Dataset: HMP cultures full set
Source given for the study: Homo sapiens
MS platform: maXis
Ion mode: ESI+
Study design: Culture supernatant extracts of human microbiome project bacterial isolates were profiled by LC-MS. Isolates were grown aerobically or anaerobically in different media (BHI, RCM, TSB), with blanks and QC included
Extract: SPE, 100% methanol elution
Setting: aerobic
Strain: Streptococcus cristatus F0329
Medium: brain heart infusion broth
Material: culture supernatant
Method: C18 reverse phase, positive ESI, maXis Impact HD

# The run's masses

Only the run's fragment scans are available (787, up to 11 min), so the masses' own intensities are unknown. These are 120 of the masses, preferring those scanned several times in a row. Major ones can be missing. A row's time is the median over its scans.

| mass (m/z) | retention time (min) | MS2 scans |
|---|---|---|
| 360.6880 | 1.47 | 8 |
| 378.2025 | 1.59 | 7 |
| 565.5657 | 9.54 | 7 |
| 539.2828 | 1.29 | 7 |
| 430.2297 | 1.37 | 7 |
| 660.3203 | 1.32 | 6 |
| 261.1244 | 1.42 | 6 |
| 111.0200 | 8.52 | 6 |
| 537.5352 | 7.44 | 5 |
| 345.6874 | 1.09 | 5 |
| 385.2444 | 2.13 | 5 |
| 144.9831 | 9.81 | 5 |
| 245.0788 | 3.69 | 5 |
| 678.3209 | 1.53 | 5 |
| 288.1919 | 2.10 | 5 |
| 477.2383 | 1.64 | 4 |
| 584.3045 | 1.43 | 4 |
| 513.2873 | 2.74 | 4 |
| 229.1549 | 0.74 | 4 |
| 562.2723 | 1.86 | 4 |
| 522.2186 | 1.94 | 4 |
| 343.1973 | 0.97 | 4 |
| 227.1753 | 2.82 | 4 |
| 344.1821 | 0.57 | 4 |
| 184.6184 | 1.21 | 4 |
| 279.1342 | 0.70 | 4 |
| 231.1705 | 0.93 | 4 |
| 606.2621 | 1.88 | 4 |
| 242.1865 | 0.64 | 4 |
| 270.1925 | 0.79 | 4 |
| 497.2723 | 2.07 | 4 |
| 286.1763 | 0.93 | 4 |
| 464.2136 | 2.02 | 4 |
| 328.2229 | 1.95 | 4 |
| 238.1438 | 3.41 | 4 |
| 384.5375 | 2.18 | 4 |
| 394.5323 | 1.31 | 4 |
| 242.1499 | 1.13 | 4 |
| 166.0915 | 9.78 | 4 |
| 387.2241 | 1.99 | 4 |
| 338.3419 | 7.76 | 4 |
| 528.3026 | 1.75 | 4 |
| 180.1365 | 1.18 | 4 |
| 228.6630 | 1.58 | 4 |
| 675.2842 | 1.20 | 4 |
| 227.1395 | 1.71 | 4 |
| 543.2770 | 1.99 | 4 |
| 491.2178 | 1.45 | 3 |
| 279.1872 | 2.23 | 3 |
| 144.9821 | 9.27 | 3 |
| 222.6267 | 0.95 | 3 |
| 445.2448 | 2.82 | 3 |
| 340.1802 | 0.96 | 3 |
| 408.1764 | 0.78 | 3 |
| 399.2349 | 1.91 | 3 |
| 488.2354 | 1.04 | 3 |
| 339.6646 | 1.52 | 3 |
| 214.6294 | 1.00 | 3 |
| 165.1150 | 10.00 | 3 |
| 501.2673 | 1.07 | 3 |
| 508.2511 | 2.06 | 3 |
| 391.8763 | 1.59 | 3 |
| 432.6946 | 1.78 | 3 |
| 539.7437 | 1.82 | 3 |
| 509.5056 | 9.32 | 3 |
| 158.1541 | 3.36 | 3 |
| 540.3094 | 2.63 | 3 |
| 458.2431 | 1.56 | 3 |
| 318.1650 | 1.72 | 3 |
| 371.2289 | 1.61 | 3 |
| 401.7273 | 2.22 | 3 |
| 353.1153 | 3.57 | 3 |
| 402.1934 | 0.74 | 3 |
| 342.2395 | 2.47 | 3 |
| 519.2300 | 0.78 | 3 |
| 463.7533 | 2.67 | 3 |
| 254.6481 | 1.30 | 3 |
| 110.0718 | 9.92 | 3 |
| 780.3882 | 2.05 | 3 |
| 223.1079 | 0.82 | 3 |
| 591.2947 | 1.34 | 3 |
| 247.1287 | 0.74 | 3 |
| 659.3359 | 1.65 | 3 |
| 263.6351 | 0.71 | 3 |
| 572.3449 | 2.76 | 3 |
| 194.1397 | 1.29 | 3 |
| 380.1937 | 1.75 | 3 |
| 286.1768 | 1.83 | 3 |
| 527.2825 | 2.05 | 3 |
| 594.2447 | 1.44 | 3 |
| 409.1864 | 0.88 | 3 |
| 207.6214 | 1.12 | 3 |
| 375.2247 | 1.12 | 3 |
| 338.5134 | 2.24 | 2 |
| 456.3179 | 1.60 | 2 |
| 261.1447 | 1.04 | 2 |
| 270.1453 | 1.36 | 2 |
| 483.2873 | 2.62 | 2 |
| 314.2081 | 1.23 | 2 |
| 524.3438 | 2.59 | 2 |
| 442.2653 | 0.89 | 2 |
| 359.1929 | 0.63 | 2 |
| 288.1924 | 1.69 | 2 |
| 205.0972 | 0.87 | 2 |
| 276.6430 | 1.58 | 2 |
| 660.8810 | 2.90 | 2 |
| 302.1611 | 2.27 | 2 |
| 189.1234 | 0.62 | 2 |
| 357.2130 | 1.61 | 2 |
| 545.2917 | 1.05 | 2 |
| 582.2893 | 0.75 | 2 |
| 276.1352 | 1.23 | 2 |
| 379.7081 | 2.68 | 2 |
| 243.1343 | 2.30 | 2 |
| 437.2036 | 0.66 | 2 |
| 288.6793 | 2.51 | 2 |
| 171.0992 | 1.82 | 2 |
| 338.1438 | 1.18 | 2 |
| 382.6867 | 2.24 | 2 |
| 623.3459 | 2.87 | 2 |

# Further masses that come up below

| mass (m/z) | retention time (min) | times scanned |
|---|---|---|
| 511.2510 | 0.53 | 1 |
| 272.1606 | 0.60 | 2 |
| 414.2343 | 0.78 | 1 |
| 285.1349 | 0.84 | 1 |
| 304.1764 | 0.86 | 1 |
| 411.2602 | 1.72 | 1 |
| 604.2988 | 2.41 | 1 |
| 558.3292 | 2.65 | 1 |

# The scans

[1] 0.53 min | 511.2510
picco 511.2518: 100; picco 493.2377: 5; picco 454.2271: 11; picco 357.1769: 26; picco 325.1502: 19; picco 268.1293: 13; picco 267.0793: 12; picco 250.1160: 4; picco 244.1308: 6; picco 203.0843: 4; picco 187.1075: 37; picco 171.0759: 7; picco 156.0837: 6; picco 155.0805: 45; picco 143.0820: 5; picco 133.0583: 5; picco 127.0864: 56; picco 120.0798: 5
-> Tentatively CC(NC(=O)C1CCCN1C(=O)CNC(=O)C1CC(O)CN1C(=O)C1CCCN1C(=O)CN)C(=O)O or a related isomer (C22H34N6O8, [M+H]+). Estimated probability 0.55. Class: Polypeptides.
Annotated peaks:
  120.0798 C8H10N+
  127.0864 C6H11N2O+
  143.0820 C6H11N2O2+
  155.0805 C7H11N2O2+
  171.0759 C7H11N2O3+
  187.1075 C8H15N2O3+
  203.0843 C16H11+
  268.1293 C12H18N3O4+
  325.1502 C14H21N4O5+ (loss of C8H14N2O3)
  357.1769 C15H25N4O6+ (loss of C7H10N2O2)
  454.2271 C20H32N5O7+ (loss of C2H3NO)
  493.2377 C22H33N6O7+ (loss of H2O)
  511.2518 precursor

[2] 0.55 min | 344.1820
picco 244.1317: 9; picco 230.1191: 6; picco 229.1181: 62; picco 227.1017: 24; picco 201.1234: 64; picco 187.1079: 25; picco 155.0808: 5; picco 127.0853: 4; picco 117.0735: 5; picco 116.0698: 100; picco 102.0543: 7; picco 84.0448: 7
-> Tentatively Val-Glu-Pro, CC(C)C(N)C(=O)NC(CCC(=O)O)C(=O)N1CCCC1C(=O)O or a related isomer (C15H25N3O6, [M+H]+). Estimated probability 0.64. Class: Carboxylic acids and derivatives.
Annotated peaks:
  84.0448 C4H6NO+
  102.0543 C4H8NO2+
  116.0698 C5H10NO2+
  127.0853 C6H11N2O+
  155.0808 C7H11N2O2+ (loss of C8H15NO4)
  187.1079 C8H15N2O3+ (loss of C7H11NO3)
  201.1234 C9H17N2O3+ (loss of C6H9NO3)
  227.1017 C10H15N2O4+ (loss of C5H11NO2)
  229.1181 C10H17N2O4+ (loss of C5H9NO2)

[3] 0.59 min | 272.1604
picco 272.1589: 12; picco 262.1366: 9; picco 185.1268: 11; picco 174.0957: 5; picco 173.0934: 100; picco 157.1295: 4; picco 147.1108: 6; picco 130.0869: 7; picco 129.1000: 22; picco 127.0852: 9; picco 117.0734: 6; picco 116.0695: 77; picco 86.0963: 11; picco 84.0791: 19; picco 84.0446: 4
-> [M+H]+ of C12H21N3O4; probably Val-Gly-Pro, CC(C)C(N)C(=O)NCC(=O)N1CCCC1C(=O)O or a near isomer. Estimated probability 0.71.
Annotated peaks:
  84.0446 C4H6NO+ (loss of C8H16N2O3)
  86.0963 C5H12N+ (loss of C7H10N2O4)
  116.0695 C5H10NO2+ (loss of C7H12N2O2)
  127.0852 C6H11N2O+ (loss of C6H11NO3)
  130.0869 C6H12NO2+ (loss of C6H10N2O2)
  173.0934 C10H11N3+•
  185.1268 C9H17N2O2+ (loss of C3H5NO2)
  272.1589 precursor

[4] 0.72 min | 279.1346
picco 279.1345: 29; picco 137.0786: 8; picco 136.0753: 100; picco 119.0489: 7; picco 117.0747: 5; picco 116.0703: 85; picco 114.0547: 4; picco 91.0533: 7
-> Level 2: tyrosyl-proline | C14H18N2O4 | [M+H]+ | NC(Cc1ccc(O)cc1)C(=O)N1CCCC1C(=O)O. (Organic acids and derivatives > Carboxylic acids and derivatives).
Annotated peaks:
  91.0533 C7H7+ benzyl/tropylium
  114.0547 C5H8NO2+ (piece *N1CCCC1C(=O)O)
  116.0703 C5H10NO2+ (piece *N1CCCC1C(=O)O)
  119.0489 C8H7O+ (loss of C6H12N2O3)
  136.0753 C8H10NO+ tyrosine immonium
  279.1345 precursor

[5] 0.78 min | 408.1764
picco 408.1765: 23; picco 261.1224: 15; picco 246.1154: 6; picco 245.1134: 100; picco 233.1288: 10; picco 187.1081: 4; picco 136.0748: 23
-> [M+H]+ of C19H25N3O7; probably Tyr-Pro-Glu, NC(Cc1ccc(O)cc1)C(=O)N1CCCC1C(=O)NC(CCC(=O)O)C(=O)O or a near isomer. Estimated probability 0.76. Class: Polypeptides.
Annotated peaks:
  136.0748 C8H10NO+
  187.1081 C8H15N2O3+
  233.1288 C13H17N2O2+ (loss of C6H9NO5)
  245.1134 C10H17N2O5+ (loss of C9H9NO2)
  261.1224 C14H17N2O3+ (loss of C5H9NO4)
  408.1765 precursor

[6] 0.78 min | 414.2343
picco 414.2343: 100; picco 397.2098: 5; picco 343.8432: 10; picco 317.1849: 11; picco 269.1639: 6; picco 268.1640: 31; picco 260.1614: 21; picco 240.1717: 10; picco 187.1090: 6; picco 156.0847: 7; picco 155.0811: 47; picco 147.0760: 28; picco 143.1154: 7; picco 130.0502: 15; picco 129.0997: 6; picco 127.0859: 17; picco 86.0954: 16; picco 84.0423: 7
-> Tentatively CC(C)CC(NC(=O)CNC(=O)C1CCCN1)C(=O)NC(CCC(N)=O)C(=O)O or a related isomer (C18H31N5O6, [M+H]+). Estimated probability 0.50. Class: Polypeptides.
Annotated peaks:
  86.0954 C5H12N+
  127.0859 C6H11N2O+
  130.0502 C5H8NO3+
  147.0760 C5H11N2O3+
  155.0811 C7H11N2O2+
  187.1090 C11H13N3+•
  268.1640 C13H22N3O3+ (loss of C5H10N2O3)
  269.1639 C17H21N2O+
  317.1849 C16H23N5O2+•
  397.2098 C18H29N4O6+ (loss of NH3)
  414.2343 precursor
Structure candidates for C18H31N5O6 [M+H]+, most likely first:
  CC(C)CC(NC(=O)CNC(=O)C1CCCN1)C(=O)NC(CCC(N)=O)C(=O)O, p=23%
  CCC(C)C(NC(=O)CNC(=O)C1CCCN1)C(=O)NC(CCC(N)=O)C(=O)O (in silico), p=4%
  none of these, p=73%

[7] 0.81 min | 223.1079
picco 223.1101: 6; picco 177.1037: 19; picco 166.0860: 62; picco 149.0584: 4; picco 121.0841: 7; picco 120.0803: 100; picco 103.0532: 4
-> [M+H]+ of Glycyl-L-phenylalanine (C11H14N2O3); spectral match. NCC(=O)NC(Cc1ccccc1)C(=O)O. Class: Organic acids and derivatives > Carboxylic acids and derivatives.
Annotated peaks:
  103.0532 C8H7+ (loss of C3H8N2O3)
  120.0803 C8H10N+ phenylalanine immonium
  149.0584 C9H9O2+ (piece *C(Cc1ccccc1)C(=O)O)
  166.0860 C9H12NO2+ (piece *NC(Cc1ccccc1)C(=O)O)

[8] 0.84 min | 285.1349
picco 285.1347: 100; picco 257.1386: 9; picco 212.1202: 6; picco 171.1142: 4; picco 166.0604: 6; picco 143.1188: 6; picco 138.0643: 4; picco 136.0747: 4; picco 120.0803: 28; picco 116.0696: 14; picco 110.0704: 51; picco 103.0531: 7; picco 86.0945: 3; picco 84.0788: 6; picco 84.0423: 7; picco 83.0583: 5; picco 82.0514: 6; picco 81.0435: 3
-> Tentatively CYCLO(-HIS-PHE), O=C1NC(Cc2cnc[nH]2)C(=O)NC1Cc1ccccc1 or a related isomer (C15H16N4O2, [M+H]+). Estimated probability 0.60. Class: Carboxylic acids and derivatives.
Annotated peaks:
  81.0435 C4H5N2+
  103.0531 C8H7+ (loss of C7H10N4O2)
  110.0704 C5H8N3+ (loss of C10H9NO2)
  116.0696 C5H10NO2+ (loss of C10H7N3)
  120.0803 C8H10N+ (loss of C7H7N3O2)
  136.0747 C8H10NO+ (loss of C7H7N3O)
  166.0604 C7H8N3O2+ (loss of C8H9N)
  257.1386 C14H17N4O+ (loss of CO)
  285.1347 precursor

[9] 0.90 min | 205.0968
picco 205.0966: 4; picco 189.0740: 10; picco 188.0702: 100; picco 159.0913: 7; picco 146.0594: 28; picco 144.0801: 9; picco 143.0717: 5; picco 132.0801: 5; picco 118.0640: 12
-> [M+H]+ of Tryptophan (C11H12N2O2); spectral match. NC(Cc1c[nH]c2ccccc12)C(=O)O Ambiguous: O=C(O)CNCc1c[nH]c2ccccc12 fits too. Compound class: Organoheterocyclic compounds > Indoles and derivatives.
Annotated peaks:
  118.0640 C8H8N+ (loss of C3H5NO2)
  132.0801 C9H10N+ (loss of C2H3NO2)
  144.0801 C10H10N+ (loss of CH3NO2)
  146.0594 C9H8NO+ (loss of C2H5NO)
  159.0913 C10H11N2+ (loss of CH2O2)
  188.0702 C11H10NO2+ (loss of NH3)
  205.0966 precursor

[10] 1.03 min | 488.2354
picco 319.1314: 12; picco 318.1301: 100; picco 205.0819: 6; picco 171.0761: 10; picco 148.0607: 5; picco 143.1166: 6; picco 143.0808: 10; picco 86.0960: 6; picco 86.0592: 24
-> Tentatively CC(C)CC(NC(=O)CN)C(=O)N1CC(O)CC1C(=O)NCC(=O)NC(CCC(=O)O)C(=O)O or a related isomer (C20H33N5O9, [M+H]+). Estimated probability 0.52.
Annotated peaks:
  86.0592 C4H8NO+
  86.0960 C5H12N+
  143.0808 C6H11N2O2+
  143.1166 C7H15N2O+
  171.0761 C7H11N2O3+
  205.0819 C7H13N2O5+
Structure candidates for C20H33N5O9 [M+H]+, most likely first:
  CC(C)CC(NC(=O)CN)C(=O)N1CC(O)CC1C(=O)NCC(=O)NC(CCC(=O)O)C(=O)O, p=41%
  CCC(C)C(NC(=O)CN)C(=O)N1CC(O)CC1C(=O)NCC(=O)NC(CCC(=O)O)C(=O)O (in silico), p=4%
  none of these, p=55%

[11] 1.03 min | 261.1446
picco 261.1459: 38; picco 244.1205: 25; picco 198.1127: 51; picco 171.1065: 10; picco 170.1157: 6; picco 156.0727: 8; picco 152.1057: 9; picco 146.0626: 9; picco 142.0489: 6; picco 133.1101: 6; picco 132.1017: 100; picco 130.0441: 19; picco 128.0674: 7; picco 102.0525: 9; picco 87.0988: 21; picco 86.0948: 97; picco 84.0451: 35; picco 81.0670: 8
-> Tentatively gamma-Glutamylleucine, CC(C)CC(NC(=O)CCC(N)C(=O)O)C(=O)O or a related isomer (C11H20N2O5, [M+H]+). Estimated probability 0.58. Class: Carboxylic acids and derivatives.
Annotated peaks:
  84.0451 C4H6NO+ (loss of C7H15NO4)
  132.1017 C6H14NO2+ (loss of C5H7NO3)
  142.0489 C6H8NO3+ (loss of C5H13NO2)
  152.1057 C9H14NO+ (loss of C2H7NO4)
  170.1157 C9H16NO2+ (loss of C2H5NO3)
  198.1127 C10H16NO3+ (loss of CH5NO2)
  261.1459 precursor
Structure candidates for C11H20N2O5 [M+H]+, most likely first:
  gamma-Glutamylleucine, CC(C)CC(NC(=O)CCC(N)C(=O)O)C(=O)O, p=41%
  gamma-Glu-Ile, CCC(C)C(NC(=O)CCC(N)C(=O)O)C(=O)O, p=26%
  Glu-Leu, CC(C)CC(NC(=O)C(N)CCC(=O)O)C(=O)O, p=6%
  none of these, p=27%

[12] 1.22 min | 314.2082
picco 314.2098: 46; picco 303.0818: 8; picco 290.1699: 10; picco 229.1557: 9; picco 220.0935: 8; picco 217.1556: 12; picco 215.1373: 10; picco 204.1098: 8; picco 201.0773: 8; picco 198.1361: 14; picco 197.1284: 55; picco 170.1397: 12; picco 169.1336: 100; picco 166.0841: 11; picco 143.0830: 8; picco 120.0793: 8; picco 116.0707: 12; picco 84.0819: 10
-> Tentatively Pro-Val-Val, CC(C)C(NC(=O)C(NC(=O)C1CCCN1)C(C)C)C(=O)O or a related isomer (C15H27N3O4, [M+H]+). This scan alone may not settle the call. Estimated probability 0.69.
Annotated peaks:
  116.0707 C5H10NO2+ (loss of C10H18N2O2)
  120.0793 C8H10N+ (loss of C7H18N2O4)
  169.1336 C9H17N2O+ (loss of C6H11NO3)
  197.1284 C10H17N2O2+ (loss of C5H11NO2)
  215.1373 C10H19N2O3+ (loss of C5H9NO)
  217.1556 C10H21N2O3+ (loss of C5H7NO)
  229.1557 C11H21N2O3+ (loss of C4H7NO)
  314.2098 precursor

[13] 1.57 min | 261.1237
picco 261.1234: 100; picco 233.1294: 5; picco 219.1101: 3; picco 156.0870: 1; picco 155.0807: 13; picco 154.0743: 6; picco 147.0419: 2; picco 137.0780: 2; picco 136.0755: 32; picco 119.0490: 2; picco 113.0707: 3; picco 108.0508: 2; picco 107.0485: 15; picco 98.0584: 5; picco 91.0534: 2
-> [M+H]+ of C14H16N2O3. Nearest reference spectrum cyclo(tyrosyl-prolyl), C12CCCN1C(=O)C(Cc1ccc(O)cc1)N=C2O; the fit is partial, so an isomer is as likely. (Organic acids and derivatives / Carboxylic acids and derivatives).
Annotated peaks:
  91.0534 C7H7+ (loss of C7H10N2O3)
  107.0485 C7H7O+ (loss of C7H10N2O2)
  113.0707 C5H9N2O+ (loss of C9H8O2)
  119.0490 C8H7O+ (loss of C6H10N2O2)
  136.0755 C8H10NO+ (loss of C6H7NO2)
  154.0743 C7H10N2O2+•
  155.0807 C7H11N2O2+ (loss of C7H6O)
  233.1294 C13H17N2O2+ (loss of CO)
  261.1234 precursor

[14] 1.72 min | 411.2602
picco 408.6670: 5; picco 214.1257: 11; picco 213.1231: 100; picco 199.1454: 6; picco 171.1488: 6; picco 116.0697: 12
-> [M+H]+ of C20H34N4O5; probably CC(C)C(N)C(=O)NC(C(=O)N1CCCC1C(=O)N1CCCC1C(=O)O)C(C)C or a near isomer. Estimated probability 0.75. Class: Polypeptides.
Annotated peaks:
  116.0697 C5H10NO2+
  171.1488 C9H19N2O+
  213.1231 C10H17N2O3+ (loss of C10H18N2O2)

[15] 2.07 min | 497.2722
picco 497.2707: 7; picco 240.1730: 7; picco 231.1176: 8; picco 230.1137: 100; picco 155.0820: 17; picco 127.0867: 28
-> Tentatively CCC(C)C(NC(=O)C1CCCN1C(=O)CN)C(=O)N1CCCC1C(=O)NC(CC(N)=O)C(=O)O or a related isomer (C22H36N6O7, [M+H]+). Estimated probability 0.52. Class: Polypeptides.
Annotated peaks:
  127.0867 C6H11N2O+
  155.0820 C7H11N2O2+
  230.1137 C9H16N3O4+
  240.1730 C17H22N+
  497.2707 precursor

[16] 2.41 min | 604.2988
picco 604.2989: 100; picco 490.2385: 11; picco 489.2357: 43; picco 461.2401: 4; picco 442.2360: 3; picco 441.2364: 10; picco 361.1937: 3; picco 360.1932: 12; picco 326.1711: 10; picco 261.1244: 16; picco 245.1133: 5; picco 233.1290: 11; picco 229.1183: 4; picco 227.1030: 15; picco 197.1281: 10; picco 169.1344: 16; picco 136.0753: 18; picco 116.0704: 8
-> [M+H]+ of C29H41N5O9; probably beta-casochemotide-1, CC(C)C(NC(=O)C1CCCN1C(=O)C(N)Cc1ccc(O)cc1)C(=O)NC(CCC(=O)O)C(=O)N1CCCC1C(=O)O or a near isomer. Estimated probability 0.77. Class: Polypeptides.
Annotated peaks:
  116.0704 C5H10NO2+
  136.0753 C8H10NO+
  169.1344 C9H17N2O+
  197.1281 C10H17N2O2+
  227.1030 C10H15N2O4+
  229.1183 C10H17N2O4+
  233.1290 C13H17N2O2+
  245.1133 C10H17N2O5+
  261.1244 C14H17N2O3+
  326.1711 C15H24N3O5+
  604.2989 precursor

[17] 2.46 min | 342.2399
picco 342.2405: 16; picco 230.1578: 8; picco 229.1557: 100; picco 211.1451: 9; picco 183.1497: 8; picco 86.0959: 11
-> [M+H]+ of diprotin A (C17H31N3O4); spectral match. CCC(C)C(N)C(=O)N1CCCC1C(=O)NC(C(=O)O)C(C)CC Regioisomers cannot be ruled out by MS2. (Carboxylic acids and derivatives).
Annotated peaks:
  86.0959 C5H12N+
  183.1497 C10H19N2O+ (loss of C7H13NO3)
  211.1451 C11H19N2O2+ (loss of C6H13NO2)
  229.1557 C11H21N2O3+ (loss of C6H11NO)
  342.2405 precursor

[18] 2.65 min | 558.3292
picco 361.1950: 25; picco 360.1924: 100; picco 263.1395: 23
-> [M+H]+ of C29H43N5O6; probably CC(C)C(N)C(=O)NC(C(=O)N1CCCC1C(=O)N1CCCC1C(=O)NC(Cc1ccccc1)C(=O)O)C(C)C or a near isomer. Estimated probability 0.77. Class: Polypeptides.
Annotated peaks:
  263.1395 C14H19N2O3+
  360.1924 C19H26N3O4+ (loss of C10H18N2O2)

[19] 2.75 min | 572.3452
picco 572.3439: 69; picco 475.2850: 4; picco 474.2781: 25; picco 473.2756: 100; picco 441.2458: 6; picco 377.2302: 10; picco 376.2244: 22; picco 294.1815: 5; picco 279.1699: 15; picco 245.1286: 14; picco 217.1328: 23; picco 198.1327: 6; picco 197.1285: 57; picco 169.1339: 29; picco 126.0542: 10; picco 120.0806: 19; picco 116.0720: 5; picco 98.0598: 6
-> Tentatively CC(C)CC(NC(=O)C(Cc1ccccc1)NC(=O)C1CCCN1C(=O)C1CCCN1C(=O)C(N)C(C)C)C(=O)O or a related isomer (C30H45N5O6, [M+H]+). Estimated probability 0.59. Class: Polypeptides.
Annotated peaks:
  98.0598 C5H8NO+
  120.0806 C8H10N+
  126.0542 C6H8NO2+
  169.1339 C9H17N2O+
  197.1285 C10H17N2O2+
  217.1328 C13H17N2O+
  245.1286 C14H17N2O2+
  279.1699 C15H23N2O3+
  294.1815 C15H24N3O3+
  441.2458 C24H33N4O4+ (loss of C6H13NO2)
  473.2756 C25H37N4O5+ (loss of C5H9NO)
  572.3439 precursor

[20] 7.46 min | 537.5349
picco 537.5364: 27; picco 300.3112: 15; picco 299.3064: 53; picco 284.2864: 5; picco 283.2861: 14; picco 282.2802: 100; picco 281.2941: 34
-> Tentatively N-[2-(hexadecanoylamino)ethyl]hexadecanamide, CCCCCCCCCCCCCCCC(=O)NCCNC(=O)CCCCCCCCCCCCCCC or a related isomer (C34H68N2O2, [M+H]+). Estimated probability 0.67. Class: Fatty Acyls.
Annotated peaks:
  281.2941 C18H37N2+
  282.2802 C18H36NO+
  299.3064 C18H39N2O+
  537.5364 precursor

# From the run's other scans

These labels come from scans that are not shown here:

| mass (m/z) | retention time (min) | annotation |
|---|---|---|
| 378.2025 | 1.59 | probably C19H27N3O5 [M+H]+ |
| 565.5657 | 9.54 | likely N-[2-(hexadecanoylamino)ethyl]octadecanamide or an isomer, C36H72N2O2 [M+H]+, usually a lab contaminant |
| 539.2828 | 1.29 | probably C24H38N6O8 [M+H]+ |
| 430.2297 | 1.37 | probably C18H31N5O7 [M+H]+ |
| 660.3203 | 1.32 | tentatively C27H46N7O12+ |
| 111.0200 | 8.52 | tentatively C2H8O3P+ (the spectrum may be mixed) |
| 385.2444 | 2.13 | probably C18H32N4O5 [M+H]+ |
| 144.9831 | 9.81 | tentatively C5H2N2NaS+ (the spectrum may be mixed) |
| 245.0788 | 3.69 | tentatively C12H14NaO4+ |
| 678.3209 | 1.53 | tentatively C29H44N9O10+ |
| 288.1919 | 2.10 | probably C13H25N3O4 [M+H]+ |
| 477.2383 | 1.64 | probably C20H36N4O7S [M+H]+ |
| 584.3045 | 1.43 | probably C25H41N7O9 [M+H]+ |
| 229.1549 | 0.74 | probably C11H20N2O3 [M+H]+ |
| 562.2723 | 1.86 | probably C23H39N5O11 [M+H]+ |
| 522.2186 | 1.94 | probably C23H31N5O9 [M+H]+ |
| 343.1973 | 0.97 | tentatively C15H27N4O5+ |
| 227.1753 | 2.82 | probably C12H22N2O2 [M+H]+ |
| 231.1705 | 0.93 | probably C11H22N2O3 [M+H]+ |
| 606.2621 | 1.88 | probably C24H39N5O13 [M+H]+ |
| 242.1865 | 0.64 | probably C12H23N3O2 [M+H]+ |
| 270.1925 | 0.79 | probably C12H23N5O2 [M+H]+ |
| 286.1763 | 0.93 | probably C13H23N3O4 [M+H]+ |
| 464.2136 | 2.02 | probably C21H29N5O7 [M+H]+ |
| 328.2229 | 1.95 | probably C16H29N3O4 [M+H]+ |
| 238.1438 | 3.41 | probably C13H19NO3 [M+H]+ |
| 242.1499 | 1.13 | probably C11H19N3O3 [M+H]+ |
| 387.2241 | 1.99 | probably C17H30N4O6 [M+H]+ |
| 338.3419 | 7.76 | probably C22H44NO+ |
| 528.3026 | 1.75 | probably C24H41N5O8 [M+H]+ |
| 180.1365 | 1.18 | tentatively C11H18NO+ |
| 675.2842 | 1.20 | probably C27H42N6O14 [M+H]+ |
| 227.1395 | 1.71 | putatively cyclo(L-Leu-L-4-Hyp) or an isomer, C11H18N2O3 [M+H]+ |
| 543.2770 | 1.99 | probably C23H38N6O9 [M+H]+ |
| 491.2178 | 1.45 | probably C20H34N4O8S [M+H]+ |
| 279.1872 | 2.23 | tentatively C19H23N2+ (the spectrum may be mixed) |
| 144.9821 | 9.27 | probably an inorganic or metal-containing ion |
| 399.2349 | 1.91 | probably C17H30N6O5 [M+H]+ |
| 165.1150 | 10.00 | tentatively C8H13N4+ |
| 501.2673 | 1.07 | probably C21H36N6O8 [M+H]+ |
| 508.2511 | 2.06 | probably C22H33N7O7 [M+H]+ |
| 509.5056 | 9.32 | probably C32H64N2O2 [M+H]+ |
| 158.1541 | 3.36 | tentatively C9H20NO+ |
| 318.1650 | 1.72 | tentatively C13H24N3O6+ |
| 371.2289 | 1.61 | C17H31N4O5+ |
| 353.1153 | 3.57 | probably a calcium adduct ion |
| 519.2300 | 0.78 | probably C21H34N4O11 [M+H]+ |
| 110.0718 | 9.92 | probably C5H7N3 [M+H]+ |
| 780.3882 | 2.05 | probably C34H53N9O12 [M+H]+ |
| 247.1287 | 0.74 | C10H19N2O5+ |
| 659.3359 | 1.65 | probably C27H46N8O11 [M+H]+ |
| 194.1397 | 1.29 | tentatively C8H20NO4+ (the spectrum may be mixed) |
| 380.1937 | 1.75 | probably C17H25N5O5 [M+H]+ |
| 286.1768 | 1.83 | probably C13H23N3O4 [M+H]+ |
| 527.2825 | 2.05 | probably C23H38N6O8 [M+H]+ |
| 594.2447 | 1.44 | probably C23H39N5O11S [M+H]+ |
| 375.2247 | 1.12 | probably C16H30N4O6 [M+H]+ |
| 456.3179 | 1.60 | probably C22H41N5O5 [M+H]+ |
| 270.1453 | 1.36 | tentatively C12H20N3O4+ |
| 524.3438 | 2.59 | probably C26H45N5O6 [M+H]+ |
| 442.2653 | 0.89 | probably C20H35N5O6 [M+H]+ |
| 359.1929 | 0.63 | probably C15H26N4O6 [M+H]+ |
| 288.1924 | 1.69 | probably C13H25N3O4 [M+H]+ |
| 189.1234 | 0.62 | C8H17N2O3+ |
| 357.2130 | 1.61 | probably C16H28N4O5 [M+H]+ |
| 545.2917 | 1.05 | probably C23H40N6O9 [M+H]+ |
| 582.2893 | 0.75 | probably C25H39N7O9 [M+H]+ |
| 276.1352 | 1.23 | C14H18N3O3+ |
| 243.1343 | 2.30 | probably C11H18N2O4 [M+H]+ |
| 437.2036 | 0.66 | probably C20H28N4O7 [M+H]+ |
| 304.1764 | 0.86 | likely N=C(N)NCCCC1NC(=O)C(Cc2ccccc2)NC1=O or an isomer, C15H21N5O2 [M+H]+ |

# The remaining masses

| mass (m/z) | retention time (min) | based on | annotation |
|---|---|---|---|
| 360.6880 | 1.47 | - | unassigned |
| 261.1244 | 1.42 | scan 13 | tentatively cyclo(tyrosyl-prolyl) or an isomer, C14H16N2O3 [M+H]+ |
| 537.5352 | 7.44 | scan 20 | tentatively N-[2-(hexadecanoylamino)ethyl]hexadecanamide or an isomer, C34H68N2O2 [M+H]+, usually a lab contaminant |
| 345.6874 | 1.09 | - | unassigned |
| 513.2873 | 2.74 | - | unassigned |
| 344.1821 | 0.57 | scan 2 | tentatively Val-Glu-Pro or an isomer, C15H25N3O6 [M+H]+ |
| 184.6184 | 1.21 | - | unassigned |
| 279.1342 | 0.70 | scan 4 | putatively tyrosyl-proline, C14H18N2O4 [M+H]+ |
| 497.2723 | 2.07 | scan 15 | tentatively CCC(C)C(NC(=O)C1CCCN1C(=O)CN)C(=O)N1CCCC1C(=O)NC(CC(N)=O)C(=O)O or an isomer, C22H36N6O7 [M+H]+ |
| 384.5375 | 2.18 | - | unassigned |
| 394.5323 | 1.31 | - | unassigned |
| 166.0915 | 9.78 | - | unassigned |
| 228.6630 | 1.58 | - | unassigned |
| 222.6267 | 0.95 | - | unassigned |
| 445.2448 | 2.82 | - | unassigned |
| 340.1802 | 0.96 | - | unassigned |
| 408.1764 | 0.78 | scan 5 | likely Tyr-Pro-Glu or an isomer, C19H25N3O7 [M+H]+ |
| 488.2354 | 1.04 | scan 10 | tentatively CC(C)CC(NC(=O)CN)C(=O)N1CC(O)CC1C(=O)NCC(=O)NC(CCC(=O)O)C(=O)O or an isomer, C20H33N5O9 [M+H]+ |
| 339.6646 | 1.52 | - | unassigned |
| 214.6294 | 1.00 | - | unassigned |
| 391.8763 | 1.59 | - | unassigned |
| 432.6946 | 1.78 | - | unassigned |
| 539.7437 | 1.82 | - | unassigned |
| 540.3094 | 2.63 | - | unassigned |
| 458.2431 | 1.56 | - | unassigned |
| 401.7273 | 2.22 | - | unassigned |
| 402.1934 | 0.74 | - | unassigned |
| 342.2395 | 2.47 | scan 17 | putatively diprotin A or an isomer, C17H31N3O4 [M+H]+ |
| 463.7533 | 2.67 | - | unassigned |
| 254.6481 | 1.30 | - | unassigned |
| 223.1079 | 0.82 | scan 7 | putatively Glycyl-L-phenylalanine, C11H14N2O3 [M+H]+ |
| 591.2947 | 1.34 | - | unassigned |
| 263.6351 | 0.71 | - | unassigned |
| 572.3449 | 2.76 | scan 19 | tentatively CC(C)CC(NC(=O)C(Cc1ccccc1)NC(=O)C1CCCN1C(=O)C1CCCN1C(=O)C(N)C(C)C)C(=O)O or an isomer, C30H45N5O6 [M+H]+ |
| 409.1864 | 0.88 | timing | probably [2M+H]+ of the molecule that gives 205.0972 (putatively Tryptophan or an isomer) |
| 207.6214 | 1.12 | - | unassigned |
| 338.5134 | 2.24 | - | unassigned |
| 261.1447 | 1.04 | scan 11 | tentatively gamma-Glutamylleucine or an isomer, C11H20N2O5 [M+H]+ |
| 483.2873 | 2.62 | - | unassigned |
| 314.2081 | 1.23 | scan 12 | tentatively Pro-Val-Val or an isomer, C15H27N3O4 [M+H]+ |
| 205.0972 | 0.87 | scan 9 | putatively Tryptophan or an isomer, C11H12N2O2 [M+H]+ |
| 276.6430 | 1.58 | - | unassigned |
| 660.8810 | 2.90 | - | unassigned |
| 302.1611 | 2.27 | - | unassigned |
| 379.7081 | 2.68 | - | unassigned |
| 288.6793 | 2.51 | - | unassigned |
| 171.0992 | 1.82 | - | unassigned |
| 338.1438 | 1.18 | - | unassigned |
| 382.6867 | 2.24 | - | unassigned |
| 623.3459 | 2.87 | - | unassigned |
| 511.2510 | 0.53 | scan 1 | tentatively CC(NC(=O)C1CCCN1C(=O)CNC(=O)C1CC(O)CN1C(=O)C1CCCN1C(=O)CN)C(=O)O or an isomer, C22H34N6O8 [M+H]+ |
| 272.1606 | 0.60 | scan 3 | likely Val-Gly-Pro or an isomer, C12H21N3O4 [M+H]+ |
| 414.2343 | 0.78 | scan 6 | tentatively CC(C)CC(NC(=O)CNC(=O)C1CCCN1)C(=O)NC(CCC(N)=O)C(=O)O or an isomer, C18H31N5O6 [M+H]+ |
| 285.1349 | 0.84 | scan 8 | tentatively CYCLO(-HIS-PHE) or an isomer, C15H16N4O2 [M+H]+ |
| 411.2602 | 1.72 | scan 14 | likely CC(C)C(N)C(=O)NC(C(=O)N1CCCC1C(=O)N1CCCC1C(=O)O)C(C)C or an isomer, C20H34N4O5 [M+H]+ |
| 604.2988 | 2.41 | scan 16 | likely beta-casochemotide-1 or an isomer, C29H41N5O9 [M+H]+ |
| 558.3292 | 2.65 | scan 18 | likely CC(C)C(N)C(=O)NC(C(=O)N1CCCC1C(=O)N1CCCC1C(=O)NC(Cc1ccccc1)C(=O)O)C(C)C or an isomer, C29H43N5O6 [M+H]+ |

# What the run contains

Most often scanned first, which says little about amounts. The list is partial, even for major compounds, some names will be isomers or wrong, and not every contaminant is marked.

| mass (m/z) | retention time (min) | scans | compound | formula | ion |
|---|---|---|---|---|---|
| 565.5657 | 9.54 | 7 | likely N-[2-(hexadecanoylamino)ethyl]octadecanamide or an isomer, usually a lab contaminant | C36H72N2O2 | [M+H]+ |
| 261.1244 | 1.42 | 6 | tentatively cyclo(tyrosyl-prolyl) or an isomer | C14H16N2O3 | [M+H]+ |
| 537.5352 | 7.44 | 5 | tentatively N-[2-(hexadecanoylamino)ethyl]hexadecanamide or an isomer, usually a lab contaminant | C34H68N2O2 | [M+H]+ |
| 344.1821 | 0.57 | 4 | tentatively Val-Glu-Pro or an isomer | C15H25N3O6 | [M+H]+ |
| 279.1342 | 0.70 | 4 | putatively tyrosyl-proline | C14H18N2O4 | [M+H]+ |
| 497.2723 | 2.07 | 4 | tentatively CCC(C)C(NC(=O)C1CCCN1C(=O)CN)C(=O)N1CCCC1C(=O)NC(CC(N)=O)C(=O)O or an isomer | C22H36N6O7 | [M+H]+ |
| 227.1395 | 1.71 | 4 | putatively cyclo(L-Leu-L-4-Hyp) or an isomer | C11H18N2O3 | [M+H]+ |
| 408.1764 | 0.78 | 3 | likely Tyr-Pro-Glu or an isomer | C19H25N3O7 | [M+H]+ |
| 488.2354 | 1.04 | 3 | tentatively CC(C)CC(NC(=O)CN)C(=O)N1CC(O)CC1C(=O)NCC(=O)NC(CCC(=O)O)C(=O)O or an isomer | C20H33N5O9 | [M+H]+ |
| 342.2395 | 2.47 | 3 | putatively diprotin A or an isomer | C17H31N3O4 | [M+H]+ |
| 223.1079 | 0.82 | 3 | putatively Glycyl-L-phenylalanine | C11H14N2O3 | [M+H]+ |
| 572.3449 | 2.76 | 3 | tentatively CC(C)CC(NC(=O)C(Cc1ccccc1)NC(=O)C1CCCN1C(=O)C1CCCN1C(=O)C(N)C(C)C)C(=O)O or an isomer | C30H45N5O6 | [M+H]+ |
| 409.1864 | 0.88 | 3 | putatively Tryptophan or an isomer | C11H12N2O2 | probably [2M+H]+ |
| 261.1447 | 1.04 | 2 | tentatively gamma-Glutamylleucine or an isomer | C11H20N2O5 | [M+H]+ |
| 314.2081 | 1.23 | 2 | tentatively Pro-Val-Val or an isomer | C15H27N3O4 | [M+H]+ |
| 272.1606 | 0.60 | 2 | likely Val-Gly-Pro or an isomer | C12H21N3O4 | [M+H]+ |
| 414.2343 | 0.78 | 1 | tentatively CC(C)CC(NC(=O)CNC(=O)C1CCCN1)C(=O)NC(CCC(N)=O)C(=O)O or an isomer | C18H31N5O6 | [M+H]+ |
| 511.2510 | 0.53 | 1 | tentatively CC(NC(=O)C1CCCN1C(=O)CNC(=O)C1CC(O)CN1C(=O)C1CCCN1C(=O)CN)C(=O)O or an isomer | C22H34N6O8 | [M+H]+ |
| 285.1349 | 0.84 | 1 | tentatively CYCLO(-HIS-PHE) or an isomer | C15H16N4O2 | [M+H]+ |
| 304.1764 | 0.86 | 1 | likely N=C(N)NCCCC1NC(=O)C(Cc2ccccc2)NC1=O or an isomer | C15H21N5O2 | [M+H]+ |
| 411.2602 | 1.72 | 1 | likely CC(C)C(N)C(=O)NC(C(=O)N1CCCC1C(=O)N1CCCC1C(=O)O)C(C)C or an isomer | C20H34N4O5 | [M+H]+ |
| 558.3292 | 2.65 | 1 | likely CC(C)C(N)C(=O)NC(C(=O)N1CCCC1C(=O)N1CCCC1C(=O)NC(Cc1ccccc1)C(=O)O)C(C)C or an isomer | C29H43N5O6 | [M+H]+ |
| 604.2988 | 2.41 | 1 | likely beta-casochemotide-1 or an isomer | C29H41N5O9 | [M+H]+ |